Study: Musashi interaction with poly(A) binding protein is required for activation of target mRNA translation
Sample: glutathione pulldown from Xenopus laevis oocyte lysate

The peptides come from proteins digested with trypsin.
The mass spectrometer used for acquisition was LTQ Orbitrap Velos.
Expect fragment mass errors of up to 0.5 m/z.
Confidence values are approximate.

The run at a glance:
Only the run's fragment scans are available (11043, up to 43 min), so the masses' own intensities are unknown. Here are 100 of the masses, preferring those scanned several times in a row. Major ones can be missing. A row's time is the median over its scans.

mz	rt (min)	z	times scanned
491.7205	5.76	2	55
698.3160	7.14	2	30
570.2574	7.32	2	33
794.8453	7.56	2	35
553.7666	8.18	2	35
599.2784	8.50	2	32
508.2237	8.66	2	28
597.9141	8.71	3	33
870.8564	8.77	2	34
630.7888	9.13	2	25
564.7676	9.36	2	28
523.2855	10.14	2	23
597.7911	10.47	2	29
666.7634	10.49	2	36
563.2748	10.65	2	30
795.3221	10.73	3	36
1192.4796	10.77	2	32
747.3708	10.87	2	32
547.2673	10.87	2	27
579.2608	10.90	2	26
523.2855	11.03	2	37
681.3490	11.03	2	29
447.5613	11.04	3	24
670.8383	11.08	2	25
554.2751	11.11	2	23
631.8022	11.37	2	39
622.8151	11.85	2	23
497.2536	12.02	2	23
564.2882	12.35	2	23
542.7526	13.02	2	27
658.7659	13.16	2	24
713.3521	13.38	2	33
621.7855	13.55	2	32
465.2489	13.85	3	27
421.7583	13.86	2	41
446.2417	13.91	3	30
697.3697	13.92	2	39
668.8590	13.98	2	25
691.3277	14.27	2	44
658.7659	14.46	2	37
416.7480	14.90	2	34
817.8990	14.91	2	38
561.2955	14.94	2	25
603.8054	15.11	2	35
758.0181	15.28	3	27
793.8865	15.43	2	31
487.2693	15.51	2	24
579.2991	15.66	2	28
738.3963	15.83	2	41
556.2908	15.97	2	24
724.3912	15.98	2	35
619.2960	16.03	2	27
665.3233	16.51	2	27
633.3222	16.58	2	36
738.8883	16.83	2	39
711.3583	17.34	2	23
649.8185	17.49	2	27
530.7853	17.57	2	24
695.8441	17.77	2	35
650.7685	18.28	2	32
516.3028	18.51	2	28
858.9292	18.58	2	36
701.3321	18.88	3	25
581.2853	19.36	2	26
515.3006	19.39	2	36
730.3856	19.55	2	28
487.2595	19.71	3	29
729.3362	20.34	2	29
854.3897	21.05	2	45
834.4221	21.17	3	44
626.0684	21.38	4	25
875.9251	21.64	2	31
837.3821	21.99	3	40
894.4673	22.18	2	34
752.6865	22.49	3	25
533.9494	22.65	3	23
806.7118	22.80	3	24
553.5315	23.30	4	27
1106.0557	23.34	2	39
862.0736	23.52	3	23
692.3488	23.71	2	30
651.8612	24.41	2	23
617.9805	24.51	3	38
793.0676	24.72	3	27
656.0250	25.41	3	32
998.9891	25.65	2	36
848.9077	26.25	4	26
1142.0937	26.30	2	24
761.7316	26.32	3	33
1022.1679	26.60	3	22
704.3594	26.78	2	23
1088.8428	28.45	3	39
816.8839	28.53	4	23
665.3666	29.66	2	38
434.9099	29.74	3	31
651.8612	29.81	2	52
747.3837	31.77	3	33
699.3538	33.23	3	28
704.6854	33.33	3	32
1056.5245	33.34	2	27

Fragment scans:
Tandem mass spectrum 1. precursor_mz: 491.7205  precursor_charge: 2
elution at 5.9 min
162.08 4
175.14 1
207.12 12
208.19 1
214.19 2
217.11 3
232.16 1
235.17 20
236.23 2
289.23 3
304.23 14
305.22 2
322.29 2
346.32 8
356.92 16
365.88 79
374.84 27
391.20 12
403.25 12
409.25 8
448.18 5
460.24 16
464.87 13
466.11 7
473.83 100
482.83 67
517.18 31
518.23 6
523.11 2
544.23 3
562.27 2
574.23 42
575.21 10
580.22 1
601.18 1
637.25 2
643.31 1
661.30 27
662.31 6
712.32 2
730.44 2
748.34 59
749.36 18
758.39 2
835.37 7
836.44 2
Candidate: FSSSGGGGGGGR
Match probability: 99%
Annotated peaks:
365.88  y10-H2O++
482.83  prec-H2O++
748.34  y10+
574.23  y8+
517.18  y7+
374.84  y10++
661.30  y9+
235.17  b2+
749.36  y10+ M+1
460.24  y6+
304.23  b3-H2O+
391.20  b4-H2O+
403.25  y5+
207.12  a2+
575.21  y8+ M+1
409.25  b4+
346.32  y4+
835.37  y11+
518.23  y7+ M+1
662.31  y9+ M+1
448.18  b5-H2O+
217.11  b2-H2O+
289.23  y3+
836.44  y11+ M+1
214.19  y2-H2O+
730.44  y10-H2O+
523.11  b6+
562.27  b7-H2O+
637.25  b8+
580.22  b7+
643.31  y9-H2O+
175.14  y1+
232.16  y2+

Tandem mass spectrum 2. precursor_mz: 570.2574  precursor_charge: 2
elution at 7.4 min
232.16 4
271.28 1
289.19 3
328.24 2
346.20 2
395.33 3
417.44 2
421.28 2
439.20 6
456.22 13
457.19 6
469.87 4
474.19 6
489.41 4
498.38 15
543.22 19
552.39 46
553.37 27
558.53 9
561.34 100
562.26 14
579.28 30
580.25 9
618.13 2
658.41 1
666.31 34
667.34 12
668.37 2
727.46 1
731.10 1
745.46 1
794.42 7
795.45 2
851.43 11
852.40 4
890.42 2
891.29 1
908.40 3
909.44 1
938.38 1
Candidate: GSGSGQSPSYGR
Match probability: 99%
Annotated peaks:
666.31  y6+
579.28  y5+
543.22  b7-H2O+
498.38  y10++
456.22  b6-H2O+
667.34  y6+ M+1
851.43  y8+
580.25  y5+ M+1
794.42  y7+
474.19  b6+
469.87  y9++
232.16  y2+
852.40  y8+ M+1
489.41  y10-H2O++
908.40  b10+
289.19  b4+
395.33  y3+
328.24  b5-H2O+
890.42  b10-H2O+
795.45  y7+ M+1
346.20  b5+
909.44  b10+ M+1

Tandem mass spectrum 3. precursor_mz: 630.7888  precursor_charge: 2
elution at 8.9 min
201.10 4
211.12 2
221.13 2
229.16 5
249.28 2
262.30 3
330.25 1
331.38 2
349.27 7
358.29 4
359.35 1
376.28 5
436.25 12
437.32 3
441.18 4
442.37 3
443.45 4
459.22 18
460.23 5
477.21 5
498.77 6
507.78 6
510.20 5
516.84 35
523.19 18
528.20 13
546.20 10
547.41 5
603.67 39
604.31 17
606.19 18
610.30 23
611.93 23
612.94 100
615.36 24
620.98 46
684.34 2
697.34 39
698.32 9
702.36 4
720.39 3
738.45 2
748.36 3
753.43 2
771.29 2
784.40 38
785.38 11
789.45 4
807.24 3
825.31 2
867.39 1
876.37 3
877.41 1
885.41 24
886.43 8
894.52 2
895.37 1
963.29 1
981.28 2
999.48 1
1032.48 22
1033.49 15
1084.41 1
Candidate: EVFTSSSSSSSR
Match probability: 99%
Annotated peaks:
697.34  y7+
784.40  y8+
516.84  y10++
885.41  y9+
610.30  y6+
1032.48  y10+
459.22  b4-H2O+
523.19  y5+
1033.49  y10+ M+1
436.25  y4+
785.38  y8+ M+1
546.20  b5-H2O+
698.32  y7+ M+1
886.43  y9+ M+1
507.78  y10-H2O++
229.16  b2+
477.21  b4+
376.28  b3+
443.45  y9++
358.29  b3-H2O+
201.10  a2+
262.30  y2+
720.39  b7-H2O+
437.32  y4+ M+1
211.12  b2-H2O+
825.31  b8+
738.45  b7+
867.39  y9-H2O+
999.48  b10+
359.35  b3-H2O+ M+1

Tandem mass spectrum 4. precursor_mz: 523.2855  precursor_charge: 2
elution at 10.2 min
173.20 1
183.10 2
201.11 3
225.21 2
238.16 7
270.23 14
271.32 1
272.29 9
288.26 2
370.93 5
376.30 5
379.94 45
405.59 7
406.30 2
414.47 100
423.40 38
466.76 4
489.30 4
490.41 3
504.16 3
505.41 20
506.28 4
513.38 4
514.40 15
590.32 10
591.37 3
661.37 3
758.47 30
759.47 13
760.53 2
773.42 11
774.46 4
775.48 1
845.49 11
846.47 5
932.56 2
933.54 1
Candidate: LSSPATLNSR
Match probability: 99%
Annotated peaks:
414.47  y8-H2O++
379.94  y7++
423.40  y8++
758.47  y7+
514.40  prec-H2O++
270.23  b3-H2O+
759.47  y7+ M+1
845.49  y8+
590.32  y5+
846.47  y8+ M+1
376.30  y3+
489.30  y4+
466.76  y9++
661.37  y6+
591.37  y5+ M+1
201.11  b2+
183.10  b2-H2O+
932.56  y9+
288.26  b3+
173.20  a2+
933.54  y9+ M+1

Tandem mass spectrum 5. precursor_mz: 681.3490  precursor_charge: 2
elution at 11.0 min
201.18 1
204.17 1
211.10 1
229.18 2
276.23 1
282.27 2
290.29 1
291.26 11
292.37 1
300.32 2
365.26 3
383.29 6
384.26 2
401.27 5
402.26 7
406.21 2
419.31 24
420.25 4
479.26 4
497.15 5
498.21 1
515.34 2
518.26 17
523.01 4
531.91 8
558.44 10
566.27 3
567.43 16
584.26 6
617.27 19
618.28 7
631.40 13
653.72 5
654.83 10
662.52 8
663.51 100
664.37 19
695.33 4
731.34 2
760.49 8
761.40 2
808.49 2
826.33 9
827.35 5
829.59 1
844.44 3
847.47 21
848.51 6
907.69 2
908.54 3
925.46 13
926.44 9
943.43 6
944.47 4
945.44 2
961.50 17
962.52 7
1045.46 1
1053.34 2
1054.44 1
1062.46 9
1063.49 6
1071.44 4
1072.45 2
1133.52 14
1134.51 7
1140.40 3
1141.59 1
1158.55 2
Candidate: EVATNSELVQSGK
Match probability: 99%
Annotated peaks:
419.31  y4+
847.47  y8+
617.27  y12++
961.50  y9+
518.26  y5+
567.43  y11++
1133.52  y11+
925.46  b9-H2O+
631.40  y6+
291.26  y3+
558.44  y11-H2O++
826.33  b8-H2O+
1062.46  y10+
760.49  y7+
531.91  y10++
402.26  y4-NH3+
1134.51  y11+ M+1
962.52  y9+ M+1
848.51  y8+ M+1
1063.49  y10+ M+1
584.26  b6-H2O+
383.29  b4-H2O+
497.15  b5-H2O+
1071.44  b10+
420.25  y4+ M+1
844.44  b8+
1072.45  b10+ M+1
761.40  y7+ M+1
384.26  b4-H2O+ M+1

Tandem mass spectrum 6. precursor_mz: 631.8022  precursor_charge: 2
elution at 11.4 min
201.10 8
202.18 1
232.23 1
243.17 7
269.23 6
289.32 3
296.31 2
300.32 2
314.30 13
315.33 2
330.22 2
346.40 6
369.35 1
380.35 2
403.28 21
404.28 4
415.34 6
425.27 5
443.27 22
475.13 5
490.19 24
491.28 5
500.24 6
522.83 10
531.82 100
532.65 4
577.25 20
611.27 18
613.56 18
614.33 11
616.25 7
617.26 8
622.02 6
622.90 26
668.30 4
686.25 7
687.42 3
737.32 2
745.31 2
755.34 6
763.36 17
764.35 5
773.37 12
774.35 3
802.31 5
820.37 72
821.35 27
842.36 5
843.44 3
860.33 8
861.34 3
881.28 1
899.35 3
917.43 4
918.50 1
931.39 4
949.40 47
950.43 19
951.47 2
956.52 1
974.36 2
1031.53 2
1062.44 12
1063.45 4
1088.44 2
Candidate: SLLEGEGSSGGGGR
Match probability: 99%
Annotated peaks:
531.82  y12++
820.37  y10+
949.40  y11+
821.35  y10+ M+1
622.90  prec-H2O++
490.19  y6+
443.27  b4+
403.28  y5+
577.25  y7+
950.43  y11+ M+1
611.27  b6-H2O+
763.36  y9+
314.30  b3+
773.37  b8+
1062.44  y12+
522.83  y12-H2O++
201.10  b2+
617.26  y8-NH3+
860.33  b9+
686.25  b7+
616.25  y8-H2O+
755.34  b8-H2O+
500.24  b5+
415.34  a4+
764.35  y9+ M+1
425.27  b4-H2O+
842.36  b9-H2O+
491.28  y6+ M+1
802.31  y10-H2O+
1063.45  y12+ M+1
917.43  b10+
404.28  y5+ M+1
931.39  y11-H2O+
668.30  b7-H2O+
687.42  b7+ M+1
899.35  b10-H2O+
861.34  b9+ M+1
843.44  b9-H2O+ M+1
774.35  b8+ M+1
974.36  b11+
296.31  b3-H2O+
1088.44  b13+
1031.53  b12+
918.50  b10+ M+1
232.23  y2+
956.52  b11-H2O+

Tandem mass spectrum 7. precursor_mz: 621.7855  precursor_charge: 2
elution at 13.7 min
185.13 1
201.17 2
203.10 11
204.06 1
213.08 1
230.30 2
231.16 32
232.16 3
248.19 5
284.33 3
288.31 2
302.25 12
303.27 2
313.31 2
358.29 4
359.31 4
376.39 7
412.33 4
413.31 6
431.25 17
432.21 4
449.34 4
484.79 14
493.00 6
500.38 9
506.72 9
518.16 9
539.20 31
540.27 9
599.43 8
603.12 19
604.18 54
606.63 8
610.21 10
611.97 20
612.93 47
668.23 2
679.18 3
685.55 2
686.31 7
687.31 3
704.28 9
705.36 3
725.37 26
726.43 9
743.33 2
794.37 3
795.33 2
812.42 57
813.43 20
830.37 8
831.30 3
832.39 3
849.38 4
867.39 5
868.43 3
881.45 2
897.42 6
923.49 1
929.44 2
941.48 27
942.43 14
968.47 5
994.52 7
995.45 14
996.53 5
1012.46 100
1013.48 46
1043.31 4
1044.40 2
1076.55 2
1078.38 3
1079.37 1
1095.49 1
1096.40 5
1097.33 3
Candidate: TEAESWYQTK
Match probability: 99%
Annotated peaks:
1012.46  y8+
812.42  y6+
612.93  prec-H2O++
1013.48  y8+ M+1
231.16  b2+
539.20  y4+
941.48  y7+
725.37  y5+
813.43  y6+ M+1
431.25  b4+
995.45  b8+
942.43  y7+ M+1
302.25  b3+
203.10  a2+
704.28  b6+
726.43  y5+ M+1
506.72  y8++
540.27  y4+ M+1
518.16  b5+
686.31  b6-H2O+
994.52  y8-H2O+
413.31  b4-H2O+
248.19  y2+
1096.40  b9+
867.39  b7+
996.53  b8+ M+1
359.31  y3-NH3+
358.29  y3-H2O+
432.21  b4+ M+1
849.38  b7-H2O+
705.36  b6+ M+1
794.37  y6-H2O+
1097.33  b9+ M+1
868.43  b7+ M+1
687.31  b6-H2O+ M+1
1078.38  b9-H2O+
213.08  b2-H2O+
923.49  y7-H2O+

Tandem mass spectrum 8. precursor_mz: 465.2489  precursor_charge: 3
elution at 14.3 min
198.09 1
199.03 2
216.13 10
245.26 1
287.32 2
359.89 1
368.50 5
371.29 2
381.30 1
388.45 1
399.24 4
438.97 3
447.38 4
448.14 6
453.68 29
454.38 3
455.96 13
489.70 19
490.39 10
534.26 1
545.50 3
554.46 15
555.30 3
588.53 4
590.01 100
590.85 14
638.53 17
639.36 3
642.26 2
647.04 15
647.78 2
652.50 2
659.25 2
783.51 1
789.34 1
Candidate: TNAENEFVTIKK
Match probability: 99%
Annotated peaks:
590.01  y10++
453.68  b8++
489.70  y4+ or y8++
647.04  y11++
554.46  y9++
216.13  b2+
368.50  y6++
588.53  y5+
399.24  b4-NH3+
545.50  y9-H2O++

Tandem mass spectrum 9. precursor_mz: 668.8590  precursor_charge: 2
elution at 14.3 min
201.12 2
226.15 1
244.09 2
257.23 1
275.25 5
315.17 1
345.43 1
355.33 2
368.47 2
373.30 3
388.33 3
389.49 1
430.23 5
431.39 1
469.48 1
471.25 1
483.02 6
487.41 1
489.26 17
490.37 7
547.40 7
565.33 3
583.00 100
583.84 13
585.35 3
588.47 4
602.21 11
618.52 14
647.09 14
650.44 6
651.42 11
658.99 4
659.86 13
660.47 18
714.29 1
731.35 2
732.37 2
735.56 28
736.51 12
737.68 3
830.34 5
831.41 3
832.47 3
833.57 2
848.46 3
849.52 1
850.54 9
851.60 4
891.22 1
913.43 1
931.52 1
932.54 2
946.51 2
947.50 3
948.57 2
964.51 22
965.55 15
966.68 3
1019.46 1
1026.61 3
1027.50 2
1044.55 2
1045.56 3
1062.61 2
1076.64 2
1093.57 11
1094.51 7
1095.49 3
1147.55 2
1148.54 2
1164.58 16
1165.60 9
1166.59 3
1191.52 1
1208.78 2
Candidate: TAAENDFVTLKK
Match probability: 99%
Annotated peaks:
583.00  y10++
735.56  y6+
964.51  y8+
489.26  y4+
1164.58  y10+
965.55  y8+ M+1
618.52  y11++
659.86  prec-H2O++
736.51  y6+ M+1
1093.57  y9+
602.21  b6+
1165.60  y10+ M+1
850.54  y7+
490.37  y4+ M+1
1094.51  y9+ M+1
547.40  y9++
275.25  y2+
830.34  b8-H2O+
588.47  y5+
851.60  y7+ M+1
848.46  b8+
388.33  y3+
1045.56  b10-NH3+
947.50  y8-NH3+
1044.55  b10-H2O+
731.35  b7-H2O+
1147.55  y10-NH3+
244.09  b3+
1062.61  b10+
849.52  b8+ M+1
389.49  y3+ M+1

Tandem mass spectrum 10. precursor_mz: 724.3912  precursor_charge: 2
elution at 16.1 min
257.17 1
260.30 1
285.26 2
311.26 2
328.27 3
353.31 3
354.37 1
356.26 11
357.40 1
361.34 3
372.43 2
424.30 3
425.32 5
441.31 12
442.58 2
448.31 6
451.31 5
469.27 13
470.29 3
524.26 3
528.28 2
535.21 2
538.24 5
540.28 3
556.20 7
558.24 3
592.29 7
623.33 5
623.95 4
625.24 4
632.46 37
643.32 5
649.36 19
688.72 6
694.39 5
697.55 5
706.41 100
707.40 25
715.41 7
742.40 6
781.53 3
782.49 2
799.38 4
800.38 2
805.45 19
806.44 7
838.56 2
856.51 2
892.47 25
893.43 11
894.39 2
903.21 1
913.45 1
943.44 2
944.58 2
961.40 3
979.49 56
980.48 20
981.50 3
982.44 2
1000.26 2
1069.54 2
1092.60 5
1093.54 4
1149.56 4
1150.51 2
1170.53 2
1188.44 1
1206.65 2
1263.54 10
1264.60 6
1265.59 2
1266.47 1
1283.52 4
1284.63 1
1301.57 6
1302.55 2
Candidate: AIGGGLSSVGGGSSTIK
Match probability: 99%
Annotated peaks:
706.41  y8+
979.49  y11+
632.46  y15++
892.47  y10+
707.40  y8+ M+1
980.48  y11+ M+1
805.45  y9+
649.36  y7+
469.27  b6+
441.31  a6+
356.26  b5+
893.43  y10+ M+1
1263.54  y15+
592.29  y6+
556.20  b7+
715.41  prec-H2O++
806.44  y9+ M+1
448.31  y4+
742.40  b9+
1301.57  b16+
1264.60  y15+ M+1
538.24  b7-H2O+
1092.60  y12+
643.32  b8+
451.31  b6-H2O+
799.38  b10+
625.24  b8-H2O+
1149.56  y13+
1093.54  y12+ M+1
328.27  a5+
470.29  b6+ M+1
361.34  y3+
961.40  y11-H2O+
781.53  b10-H2O+
528.28  a7+
1150.51  y13+ M+1
856.51  b11+
838.56  b11-H2O+
1302.55  b16+ M+1
800.38  b10+ M+1
1170.53  b15-H2O+
1069.54  b14-H2O+
782.49  b10-H2O+ M+1
357.40  b5+ M+1
913.45  b12+

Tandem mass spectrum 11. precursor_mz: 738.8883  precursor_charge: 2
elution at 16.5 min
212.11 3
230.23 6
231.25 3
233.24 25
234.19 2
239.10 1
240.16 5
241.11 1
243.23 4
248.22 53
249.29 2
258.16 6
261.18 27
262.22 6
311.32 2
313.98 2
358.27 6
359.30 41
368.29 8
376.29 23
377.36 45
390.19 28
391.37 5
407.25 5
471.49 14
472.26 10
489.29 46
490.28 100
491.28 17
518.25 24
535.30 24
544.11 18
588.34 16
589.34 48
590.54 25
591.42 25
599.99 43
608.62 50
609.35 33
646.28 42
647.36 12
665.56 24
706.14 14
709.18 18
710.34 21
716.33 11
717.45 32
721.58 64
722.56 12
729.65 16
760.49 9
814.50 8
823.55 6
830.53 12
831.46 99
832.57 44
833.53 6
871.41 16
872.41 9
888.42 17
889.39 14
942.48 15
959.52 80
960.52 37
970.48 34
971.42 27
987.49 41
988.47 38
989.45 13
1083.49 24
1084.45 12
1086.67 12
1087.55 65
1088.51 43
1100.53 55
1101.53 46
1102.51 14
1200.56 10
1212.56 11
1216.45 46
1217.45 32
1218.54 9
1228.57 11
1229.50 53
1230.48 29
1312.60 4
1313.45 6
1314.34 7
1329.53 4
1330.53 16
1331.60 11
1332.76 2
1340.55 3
Candidate: FLEQQNQVLETK
Match probability: 99%
Annotated peaks:
490.28  y4+
831.46  y7+
959.52  y8+
1087.55  y9+
1100.53  b9+
248.22  y2+
1229.50  b10+
589.34  y5+
1216.45  y10+
1101.53  b9+ M+1
377.36  y3+
832.57  y7+ M+1
1088.51  y9+ M+1
646.28  b5+
359.30  y6++
987.49  b8+
960.52  y8+ M+1
970.48  b8-NH3+
717.45  y6+
1217.45  y10+ M+1
1230.48  b10+ M+1
390.19  b3+
261.18  b2+
971.42  b8-NH3+ M+1
233.24  a2+
1083.49  b9-NH3+
518.25  b4+
665.56  y11++
888.42  b7+
491.28  y4+ M+1
1330.53  b11+
871.41  b7-NH3+
942.48  y8-NH3+
647.36  b5+ M+1
1084.45  b9-NH3+ M+1
1331.60  b11+ M+1
1212.56  b10-NH3+
760.49  b6+
872.41  b7-NH3+ M+1
230.23  y2-H2O+
407.25  y7-H2O++
391.37  b3+ M+1
243.23  b2-H2O+

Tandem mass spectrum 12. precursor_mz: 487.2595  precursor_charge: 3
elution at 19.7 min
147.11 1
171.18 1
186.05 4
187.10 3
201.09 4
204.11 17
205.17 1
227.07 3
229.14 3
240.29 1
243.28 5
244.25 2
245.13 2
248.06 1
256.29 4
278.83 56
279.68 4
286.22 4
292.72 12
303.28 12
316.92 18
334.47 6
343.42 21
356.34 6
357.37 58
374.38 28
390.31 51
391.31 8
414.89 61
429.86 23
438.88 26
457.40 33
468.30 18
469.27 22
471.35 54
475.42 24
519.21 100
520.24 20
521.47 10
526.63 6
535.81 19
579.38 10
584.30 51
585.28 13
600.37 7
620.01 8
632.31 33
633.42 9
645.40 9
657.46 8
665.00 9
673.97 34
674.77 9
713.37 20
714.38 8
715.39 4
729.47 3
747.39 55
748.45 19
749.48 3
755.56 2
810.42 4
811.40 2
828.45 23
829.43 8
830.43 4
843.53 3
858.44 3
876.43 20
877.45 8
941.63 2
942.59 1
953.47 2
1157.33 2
Candidate: LGKDAVEDLESVGK
Match probability: 99%
Annotated peaks:
519.21  y5+
414.89  b8++
357.37  b7++
747.39  y7+
471.35  b9++
584.30  b6+
390.31  y4+
673.97  y13++
632.31  y6+
374.38  y7++
438.88  y8++
828.45  b8+
713.37  b7+
876.43  y8+
520.24  y5+ M+1
748.45  y7+ M+1
535.81  b10++
468.30  b5-NH3+
316.92  y6++
204.11  y2+
585.28  b6+ M+1
292.72  b6++
303.28  y3+
579.38  b11++
645.40  y12++
665.00  y13-H2O++
633.42  y6+ M+1
391.31  y4+ M+1
620.01  b12-H2O++
714.38  b7+ M+1
829.43  b8+ M+1
657.46  b13++
877.45  y8+ M+1
243.28  b5++
186.05  y2-H2O+
286.22  y3-NH3+
810.42  b8-H2O+
858.44  y8-H2O+
729.47  y7-H2O+
941.63  b9+
942.59  b9+ M+1
171.18  b2+
147.11  y1+

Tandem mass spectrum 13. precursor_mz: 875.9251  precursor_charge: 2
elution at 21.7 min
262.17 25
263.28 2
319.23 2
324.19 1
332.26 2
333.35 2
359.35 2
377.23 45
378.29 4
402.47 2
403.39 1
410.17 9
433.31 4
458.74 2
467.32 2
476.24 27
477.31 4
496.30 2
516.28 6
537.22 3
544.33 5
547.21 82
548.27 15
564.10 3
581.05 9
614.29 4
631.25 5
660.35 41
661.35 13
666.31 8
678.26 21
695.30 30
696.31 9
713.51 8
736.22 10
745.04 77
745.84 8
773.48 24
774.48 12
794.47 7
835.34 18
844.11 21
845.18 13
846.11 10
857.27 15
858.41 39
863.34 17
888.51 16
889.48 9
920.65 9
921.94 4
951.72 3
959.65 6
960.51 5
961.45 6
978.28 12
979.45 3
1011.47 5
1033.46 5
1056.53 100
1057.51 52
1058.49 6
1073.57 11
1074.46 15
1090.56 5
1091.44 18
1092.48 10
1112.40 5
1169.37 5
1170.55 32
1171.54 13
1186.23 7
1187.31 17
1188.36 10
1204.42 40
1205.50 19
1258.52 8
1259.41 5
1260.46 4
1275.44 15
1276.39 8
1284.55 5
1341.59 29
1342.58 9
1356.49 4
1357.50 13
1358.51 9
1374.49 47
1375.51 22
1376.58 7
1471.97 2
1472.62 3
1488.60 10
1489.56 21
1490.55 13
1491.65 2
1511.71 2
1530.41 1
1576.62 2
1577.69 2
Candidate: YVM(+15.99)GNNPADLLAVDSR
Match probability: 99%
Annotated peaks:
1056.53  y10+
547.21  y5+
745.04  y14++
1057.51  y10+ M+1
1374.49  b13+
377.23  y3+
660.35  y6+
1204.42  b11+
1170.55  y11+
695.30  b6+
1341.59  y13+
476.24  y4+
262.17  y2+
773.48  y7+
1375.51  b13+ M+1
678.26  b6-NH3+
1489.56  b14+
1205.50  b11+ M+1
1091.44  b10+
835.34  a8+
863.34  b8+
888.51  y8+
1074.46  b10-NH3+
548.27  y5+ M+1
1275.44  b12+
1171.54  y11+ M+1
1490.55  b14+ M+1
661.35  y6+ M+1
978.28  b9+
774.48  y7+ M+1
1488.60  y14+
1092.48  b10+ M+1
696.31  b6+ M+1
410.17  b3+
1342.58  y13+ M+1
889.48  y8+ M+1
1258.52  b12-NH3+
1276.39  b12+ M+1
794.47  y15++
961.45  b9-NH3+
1259.41  b12-NH3+ M+1
1284.55  y12+
378.29  y3+ M+1
477.31  y4+ M+1
564.10  b5-NH3+
979.45  b9+ M+1
1472.62  b14-NH3+
1576.62  b15+

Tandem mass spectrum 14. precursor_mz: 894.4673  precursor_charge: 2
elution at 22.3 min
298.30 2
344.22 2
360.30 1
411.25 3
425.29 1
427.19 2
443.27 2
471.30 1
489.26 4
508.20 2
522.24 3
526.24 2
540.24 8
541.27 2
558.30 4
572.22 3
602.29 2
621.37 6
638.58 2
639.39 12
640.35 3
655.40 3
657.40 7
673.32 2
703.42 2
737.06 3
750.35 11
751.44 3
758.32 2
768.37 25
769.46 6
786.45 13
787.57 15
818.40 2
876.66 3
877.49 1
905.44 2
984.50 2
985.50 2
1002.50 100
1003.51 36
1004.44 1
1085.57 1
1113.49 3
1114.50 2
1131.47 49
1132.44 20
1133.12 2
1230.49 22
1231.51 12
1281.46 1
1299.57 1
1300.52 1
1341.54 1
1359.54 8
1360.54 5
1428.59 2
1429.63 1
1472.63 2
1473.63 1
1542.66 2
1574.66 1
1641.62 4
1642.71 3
Candidate: TITLEVEPSDTIENVK
Match probability: 99%
Annotated peaks:
1002.50  y9+
1131.47  y10+
1003.51  y9+ M+1
768.37  b7-H2O+
1230.49  y11+
1132.44  y10+ M+1
787.57  y14++
786.45  b7+
1231.51  y11+ M+1
639.39  b6-H2O+
540.24  b5-H2O+
1359.54  y12+
657.40  b6+
769.46  b7-H2O+ M+1
1360.54  y12+ M+1
558.30  b5+
489.26  y4+
1113.49  y10-H2O+
411.25  b4-H2O+
737.06  y13++
985.50  y9-NH3+
1542.66  b14+
818.40  y7+
703.42  y6+
602.29  y5+
541.27  b5-H2O+ M+1

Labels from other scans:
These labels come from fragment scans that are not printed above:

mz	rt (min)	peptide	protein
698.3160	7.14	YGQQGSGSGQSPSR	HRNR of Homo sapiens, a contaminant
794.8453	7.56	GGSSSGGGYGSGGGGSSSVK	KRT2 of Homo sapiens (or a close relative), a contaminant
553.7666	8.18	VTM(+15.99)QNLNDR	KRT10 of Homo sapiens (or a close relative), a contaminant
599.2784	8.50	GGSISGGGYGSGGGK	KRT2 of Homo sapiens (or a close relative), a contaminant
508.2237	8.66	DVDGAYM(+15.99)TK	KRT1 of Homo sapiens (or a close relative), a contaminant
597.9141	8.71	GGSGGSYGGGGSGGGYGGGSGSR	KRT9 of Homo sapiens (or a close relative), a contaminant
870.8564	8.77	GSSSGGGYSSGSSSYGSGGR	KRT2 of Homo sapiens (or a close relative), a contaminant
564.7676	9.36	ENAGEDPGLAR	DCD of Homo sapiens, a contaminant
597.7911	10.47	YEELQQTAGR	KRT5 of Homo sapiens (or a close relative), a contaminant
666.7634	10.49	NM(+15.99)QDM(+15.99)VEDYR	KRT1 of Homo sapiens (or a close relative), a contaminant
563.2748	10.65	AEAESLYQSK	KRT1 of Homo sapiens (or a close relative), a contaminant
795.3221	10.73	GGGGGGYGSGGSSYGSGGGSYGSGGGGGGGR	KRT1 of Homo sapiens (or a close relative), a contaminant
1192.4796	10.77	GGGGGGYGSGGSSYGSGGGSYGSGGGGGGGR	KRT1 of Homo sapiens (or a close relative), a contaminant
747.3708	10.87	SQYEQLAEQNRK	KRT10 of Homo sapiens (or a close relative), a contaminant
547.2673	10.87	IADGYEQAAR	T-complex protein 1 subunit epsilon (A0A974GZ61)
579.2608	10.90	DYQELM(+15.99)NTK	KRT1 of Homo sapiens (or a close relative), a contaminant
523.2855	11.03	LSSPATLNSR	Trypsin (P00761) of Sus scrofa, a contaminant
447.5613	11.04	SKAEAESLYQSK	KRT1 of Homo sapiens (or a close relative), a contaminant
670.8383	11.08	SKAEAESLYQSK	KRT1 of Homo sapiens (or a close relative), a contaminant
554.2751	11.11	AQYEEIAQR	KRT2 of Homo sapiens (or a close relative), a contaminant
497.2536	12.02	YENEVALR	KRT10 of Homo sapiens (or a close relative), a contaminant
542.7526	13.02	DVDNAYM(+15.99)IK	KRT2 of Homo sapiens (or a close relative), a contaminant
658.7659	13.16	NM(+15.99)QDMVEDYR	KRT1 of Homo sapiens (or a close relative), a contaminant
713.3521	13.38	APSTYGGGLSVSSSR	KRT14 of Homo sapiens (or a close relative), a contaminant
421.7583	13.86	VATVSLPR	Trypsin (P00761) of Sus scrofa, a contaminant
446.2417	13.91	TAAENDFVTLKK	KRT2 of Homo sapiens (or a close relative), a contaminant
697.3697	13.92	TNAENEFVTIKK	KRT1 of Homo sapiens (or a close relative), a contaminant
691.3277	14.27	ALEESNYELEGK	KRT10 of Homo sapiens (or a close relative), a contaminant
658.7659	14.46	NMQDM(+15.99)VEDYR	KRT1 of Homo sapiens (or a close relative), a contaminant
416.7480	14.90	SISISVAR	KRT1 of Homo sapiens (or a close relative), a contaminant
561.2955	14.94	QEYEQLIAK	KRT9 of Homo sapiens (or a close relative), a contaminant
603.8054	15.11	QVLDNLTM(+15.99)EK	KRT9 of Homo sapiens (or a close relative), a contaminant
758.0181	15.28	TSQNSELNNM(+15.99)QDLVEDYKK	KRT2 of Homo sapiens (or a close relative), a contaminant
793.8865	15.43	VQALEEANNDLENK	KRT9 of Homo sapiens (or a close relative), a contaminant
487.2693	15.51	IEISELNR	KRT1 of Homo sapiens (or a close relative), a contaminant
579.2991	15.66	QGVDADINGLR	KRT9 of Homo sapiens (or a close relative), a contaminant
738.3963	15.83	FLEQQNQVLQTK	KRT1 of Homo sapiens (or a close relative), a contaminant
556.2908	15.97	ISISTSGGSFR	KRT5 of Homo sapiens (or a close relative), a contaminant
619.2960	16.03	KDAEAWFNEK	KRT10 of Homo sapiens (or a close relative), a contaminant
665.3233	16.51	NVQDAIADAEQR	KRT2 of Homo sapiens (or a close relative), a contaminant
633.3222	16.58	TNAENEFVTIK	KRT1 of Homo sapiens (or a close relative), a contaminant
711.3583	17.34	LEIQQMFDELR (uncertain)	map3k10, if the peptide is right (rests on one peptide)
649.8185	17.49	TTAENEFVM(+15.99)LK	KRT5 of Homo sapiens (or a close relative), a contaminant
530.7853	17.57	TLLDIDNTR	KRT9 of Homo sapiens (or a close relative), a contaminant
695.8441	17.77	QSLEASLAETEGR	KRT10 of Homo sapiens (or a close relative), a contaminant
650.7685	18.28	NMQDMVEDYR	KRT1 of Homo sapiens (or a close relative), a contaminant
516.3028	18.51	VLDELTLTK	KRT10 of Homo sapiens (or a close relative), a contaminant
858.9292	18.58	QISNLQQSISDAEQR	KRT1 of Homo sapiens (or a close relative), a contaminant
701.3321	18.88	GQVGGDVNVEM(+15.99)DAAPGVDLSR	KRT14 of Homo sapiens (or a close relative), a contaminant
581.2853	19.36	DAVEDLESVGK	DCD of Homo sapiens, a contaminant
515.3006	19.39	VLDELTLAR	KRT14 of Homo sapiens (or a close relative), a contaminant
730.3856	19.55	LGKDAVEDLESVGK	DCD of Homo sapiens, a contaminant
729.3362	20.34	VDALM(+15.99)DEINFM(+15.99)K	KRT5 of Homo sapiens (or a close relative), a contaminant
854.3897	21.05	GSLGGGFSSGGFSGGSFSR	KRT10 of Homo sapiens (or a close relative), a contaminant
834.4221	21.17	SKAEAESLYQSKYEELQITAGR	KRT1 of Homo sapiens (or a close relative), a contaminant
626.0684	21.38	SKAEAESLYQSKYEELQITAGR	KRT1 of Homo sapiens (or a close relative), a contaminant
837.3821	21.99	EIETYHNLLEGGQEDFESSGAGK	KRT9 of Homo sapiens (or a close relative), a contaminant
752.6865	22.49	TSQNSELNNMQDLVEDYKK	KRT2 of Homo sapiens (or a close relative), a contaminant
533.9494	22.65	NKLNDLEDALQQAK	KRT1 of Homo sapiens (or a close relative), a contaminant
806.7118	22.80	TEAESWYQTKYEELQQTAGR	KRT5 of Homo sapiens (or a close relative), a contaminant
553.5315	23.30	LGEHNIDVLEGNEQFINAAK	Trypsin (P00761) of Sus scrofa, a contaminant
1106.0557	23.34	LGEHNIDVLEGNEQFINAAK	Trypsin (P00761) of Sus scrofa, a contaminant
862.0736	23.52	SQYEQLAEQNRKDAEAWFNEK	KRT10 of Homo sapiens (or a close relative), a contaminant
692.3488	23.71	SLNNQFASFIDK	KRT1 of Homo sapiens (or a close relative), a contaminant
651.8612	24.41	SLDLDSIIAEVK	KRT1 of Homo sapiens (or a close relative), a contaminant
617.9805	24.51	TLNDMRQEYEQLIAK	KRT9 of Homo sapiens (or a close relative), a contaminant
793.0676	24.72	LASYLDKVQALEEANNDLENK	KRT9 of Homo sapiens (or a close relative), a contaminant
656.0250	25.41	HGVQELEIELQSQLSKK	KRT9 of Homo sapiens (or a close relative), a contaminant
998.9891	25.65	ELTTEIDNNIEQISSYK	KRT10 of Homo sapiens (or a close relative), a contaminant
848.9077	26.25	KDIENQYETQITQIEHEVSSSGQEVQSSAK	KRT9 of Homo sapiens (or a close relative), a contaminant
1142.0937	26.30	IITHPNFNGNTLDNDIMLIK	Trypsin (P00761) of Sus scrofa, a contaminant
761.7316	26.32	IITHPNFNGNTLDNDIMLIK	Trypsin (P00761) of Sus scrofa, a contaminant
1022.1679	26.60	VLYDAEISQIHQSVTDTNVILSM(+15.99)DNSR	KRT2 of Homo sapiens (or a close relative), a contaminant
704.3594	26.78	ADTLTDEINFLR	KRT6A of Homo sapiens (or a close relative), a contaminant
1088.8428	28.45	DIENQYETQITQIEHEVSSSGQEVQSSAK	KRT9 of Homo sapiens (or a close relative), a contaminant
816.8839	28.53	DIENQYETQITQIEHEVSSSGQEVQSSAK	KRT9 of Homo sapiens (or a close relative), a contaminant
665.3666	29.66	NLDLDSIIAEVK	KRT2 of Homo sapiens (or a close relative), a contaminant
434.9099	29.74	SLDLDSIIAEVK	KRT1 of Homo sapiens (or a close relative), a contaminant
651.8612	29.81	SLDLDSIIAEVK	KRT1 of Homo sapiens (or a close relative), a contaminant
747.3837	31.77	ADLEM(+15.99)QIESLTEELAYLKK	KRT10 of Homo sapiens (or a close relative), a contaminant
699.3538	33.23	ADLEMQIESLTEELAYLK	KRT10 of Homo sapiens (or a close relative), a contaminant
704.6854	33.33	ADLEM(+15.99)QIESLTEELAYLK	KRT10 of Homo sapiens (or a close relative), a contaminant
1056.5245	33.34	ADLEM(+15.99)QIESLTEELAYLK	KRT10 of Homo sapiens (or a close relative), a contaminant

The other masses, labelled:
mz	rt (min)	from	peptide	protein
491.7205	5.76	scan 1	FSSSGGGGGGGR	KRT9 of Homo sapiens (or a close relative), a contaminant
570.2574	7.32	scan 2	GSGSGQSPSYGR	HRNR of Homo sapiens, a contaminant
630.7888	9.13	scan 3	EVFTSSSSSSSR	KRT16 of Homo sapiens (or a close relative), a contaminant
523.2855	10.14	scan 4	LSSPATLNSR	Trypsin (P00761) of Sus scrofa, a contaminant
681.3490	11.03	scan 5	EVATNSELVQSGK	KRT14 of Homo sapiens (or a close relative), a contaminant
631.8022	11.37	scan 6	SLLEGEGSSGGGGR	KRT10 of Homo sapiens (or a close relative), a contaminant
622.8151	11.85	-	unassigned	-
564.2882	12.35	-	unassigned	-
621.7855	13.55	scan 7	TEAESWYQTK	KRT5 of Homo sapiens (or a close relative), a contaminant
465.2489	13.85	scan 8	TNAENEFVTIKK	KRT1 of Homo sapiens (or a close relative), a contaminant
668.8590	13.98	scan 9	TAAENDFVTLKK	KRT2 of Homo sapiens (or a close relative), a contaminant
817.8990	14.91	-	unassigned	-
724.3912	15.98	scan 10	AIGGGLSSVGGGSSTIK	KRT6A of Homo sapiens (or a close relative), a contaminant
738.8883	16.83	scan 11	FLEQQNQVLETK	-
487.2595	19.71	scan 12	LGKDAVEDLESVGK	DCD of Homo sapiens, a contaminant
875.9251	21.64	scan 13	YVM(+15.99)GNNPADLLAVDSR	DSG1 of Homo sapiens, a contaminant
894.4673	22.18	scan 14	TITLEVEPSDTIENVK	Polyubiquitin (P62972)

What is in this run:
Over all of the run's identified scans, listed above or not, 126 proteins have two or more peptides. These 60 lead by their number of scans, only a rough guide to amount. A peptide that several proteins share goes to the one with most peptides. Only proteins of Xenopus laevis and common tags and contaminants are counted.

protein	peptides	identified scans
Keratin, type II cytoskeletal 1 (KRT1, P04264, Homo sapiens), a common contaminant	56	2099
Keratin, type I cytoskeletal 9 (KRT9, P35527, Homo sapiens), a common contaminant	49	1347
Keratin, type I cytoskeletal 10 (KRT10, P13645, Homo sapiens), a common contaminant	42	1285
Keratin, type II cytoskeletal 2 epidermal (KRT2, P35908, Homo sapiens), a common contaminant	40	947
Keratin, type II cytoskeletal 5 (KRT5, P13647, Homo sapiens), a common contaminant	22	454
Trypsin (P00761, Sus scrofa), a common contaminant	6	400
Keratin, type I cytoskeletal 14 (KRT14, P02533, Homo sapiens), a common contaminant	30	394
Hornerin (HRNR, Q86YZ3, Homo sapiens), a common contaminant	23	289
Keratin, type II cytoskeletal 6A (KRT6A, P02538, Homo sapiens), a common contaminant	27	288
Keratin, type I cytoskeletal 16 (KRT16, P08779, Homo sapiens), a common contaminant	20	236
Albumin (ALB, P02769, Bos taurus), a common contaminant	17	178
Heat shock 70 kDa protein (hspa8.L, Q7ZTK6)	21	137
Desmoglein-1 (DSG1, Q02413, Homo sapiens), a common contaminant	13	118
Dermcidin (DCD, P81605, Homo sapiens), a common contaminant	4	113
Endoplasmic reticulum chaperone BiP (hspa5, Q91883)	27	95
Actin, cytoplasmic 2 (actg1, A2BDB0) (or a close relative)	11	61
Myosin-9 (myh9.L, O93522)	19	54
Clathrin heavy chain (cltc.S, A0A8J1MF51)	25	53
Alpha-enolase (eno1, P08734)	10	53
Filaggrin-2 (FLG2, Q5D862, Homo sapiens), a common contaminant	11	46
Polyubiquitin (P62972)	3	45
Keratin, type I cytoskeletal 17 (KRT17, Q04695, Homo sapiens), a common contaminant	10	42
Keratin, type II cytoskeletal 6B (KRT6B, P04259, Homo sapiens), a common contaminant	3	42
Heat shock cognate protein HSP 90-beta (hsp90ab1, Q6AZV1)	15	34
Tubulin beta-4 chain (tubb4, P30883)	10	33
Filamin-A isoform X1 (LOC108699999, A0A8J1LP05)	18	32
Transitional endoplasmic reticulum ATPase (vcp, P23787)	14	30
Glutathione S-transferase (gstm1.S, Q7SZ23)	2	29
T-complex protein 1 subunit eta (cct7-prov, Q7ZXA9)	9	28
60S acidic ribosomal protein P0 (rplp0.S, Q8AVI3)	7	28
carbonyl reductase (NADPH) (cbr1.L, A0A1L8HCF0)	3	24
Small ribosomal subunit protein uS13 (rps18.L, Q6NTT2)	6	22
Large ribosomal subunit protein eL30 (rpl30.L, Q6GNF2)	6	21
DNA damage-binding protein 1 (ddb1, Q6P6Z0)	9	20
Large ribosomal subunit protein uL11 (XELAEV_18038198mg, A0A974H791)	4	20
Small ribosomal subunit protein uS3A (rps3-a, P02350) (or a close relative)	8	18
T-complex protein 1 subunit epsilon (XELAEV_18000429mg, A0A974GZ61)	8	18
Small ribosomal subunit protein eS1A (rps3a-a, Q801S3) (or a close relative)	8	17
T-complex protein 1 subunit alpha (tcp1.S, Q6NTQ5)	7	17
Small ribosomal subunit protein uS11 (rps14.L, A0A8J0UNT7)	7	17
Glyceraldehyde-3-phosphate dehydrogenase (XELAEV_18000200mg, A0A974GYV3)	3	17
Tubulin alpha chain (tuba, P08537)	8	16
Desmoplakin isoform X1 (dsp.L, A0A8J0VP13)	2	16
Elongation factor 2 (eef2.1.L, Q7ZXP8)	9	15
Small ribosomal subunit protein uS5 (LOC100037089, A2BDB1)	5	14
T-complex protein 1 subunit gamma (cct3, P50143)	9	13
Small ribosomal subunit protein eS12 (rps12, P47840)	5	13
Nucleoside diphosphate kinase A1 (P70010)	2	12
26S proteasome regulatory subunit 7 (psmc2, P46472)	7	11
26S proteasome regulatory subunit 8 (psmc5, P46470)	6	11
Large ribosomal subunit protein uL18A (rpl5-a, P15125) (or a close relative)	5	11
Histone H4 (LOC121402047, A0A8J1MPN6)	5	10
Pyruvate kinase PKM (pkm, Q92122)	4	10
Dynein light chain (XELAEV_18012185mg, A0A974DPW3)	3	10
Fructose-bisphosphate aldolase (LOC100037142, A1L3N8)	2	10
Spectrin alpha chain, non-erythrocytic 1 isoform X5 (sptan1.L, A0A8J1LHS5)	6	9
Adenosylhomocysteinase A (ahcy-a, P51893) (or a close relative)	5	9
T-complex protein 1 subunit beta (cct2.S, Q8AVB7)	5	9
Small ribosomal subunit protein RACK1 (LOC495666, Q5U275)	5	9
Small ribosomal subunit protein uS9 (rps16.S, A0A1L8GUP1)	3	9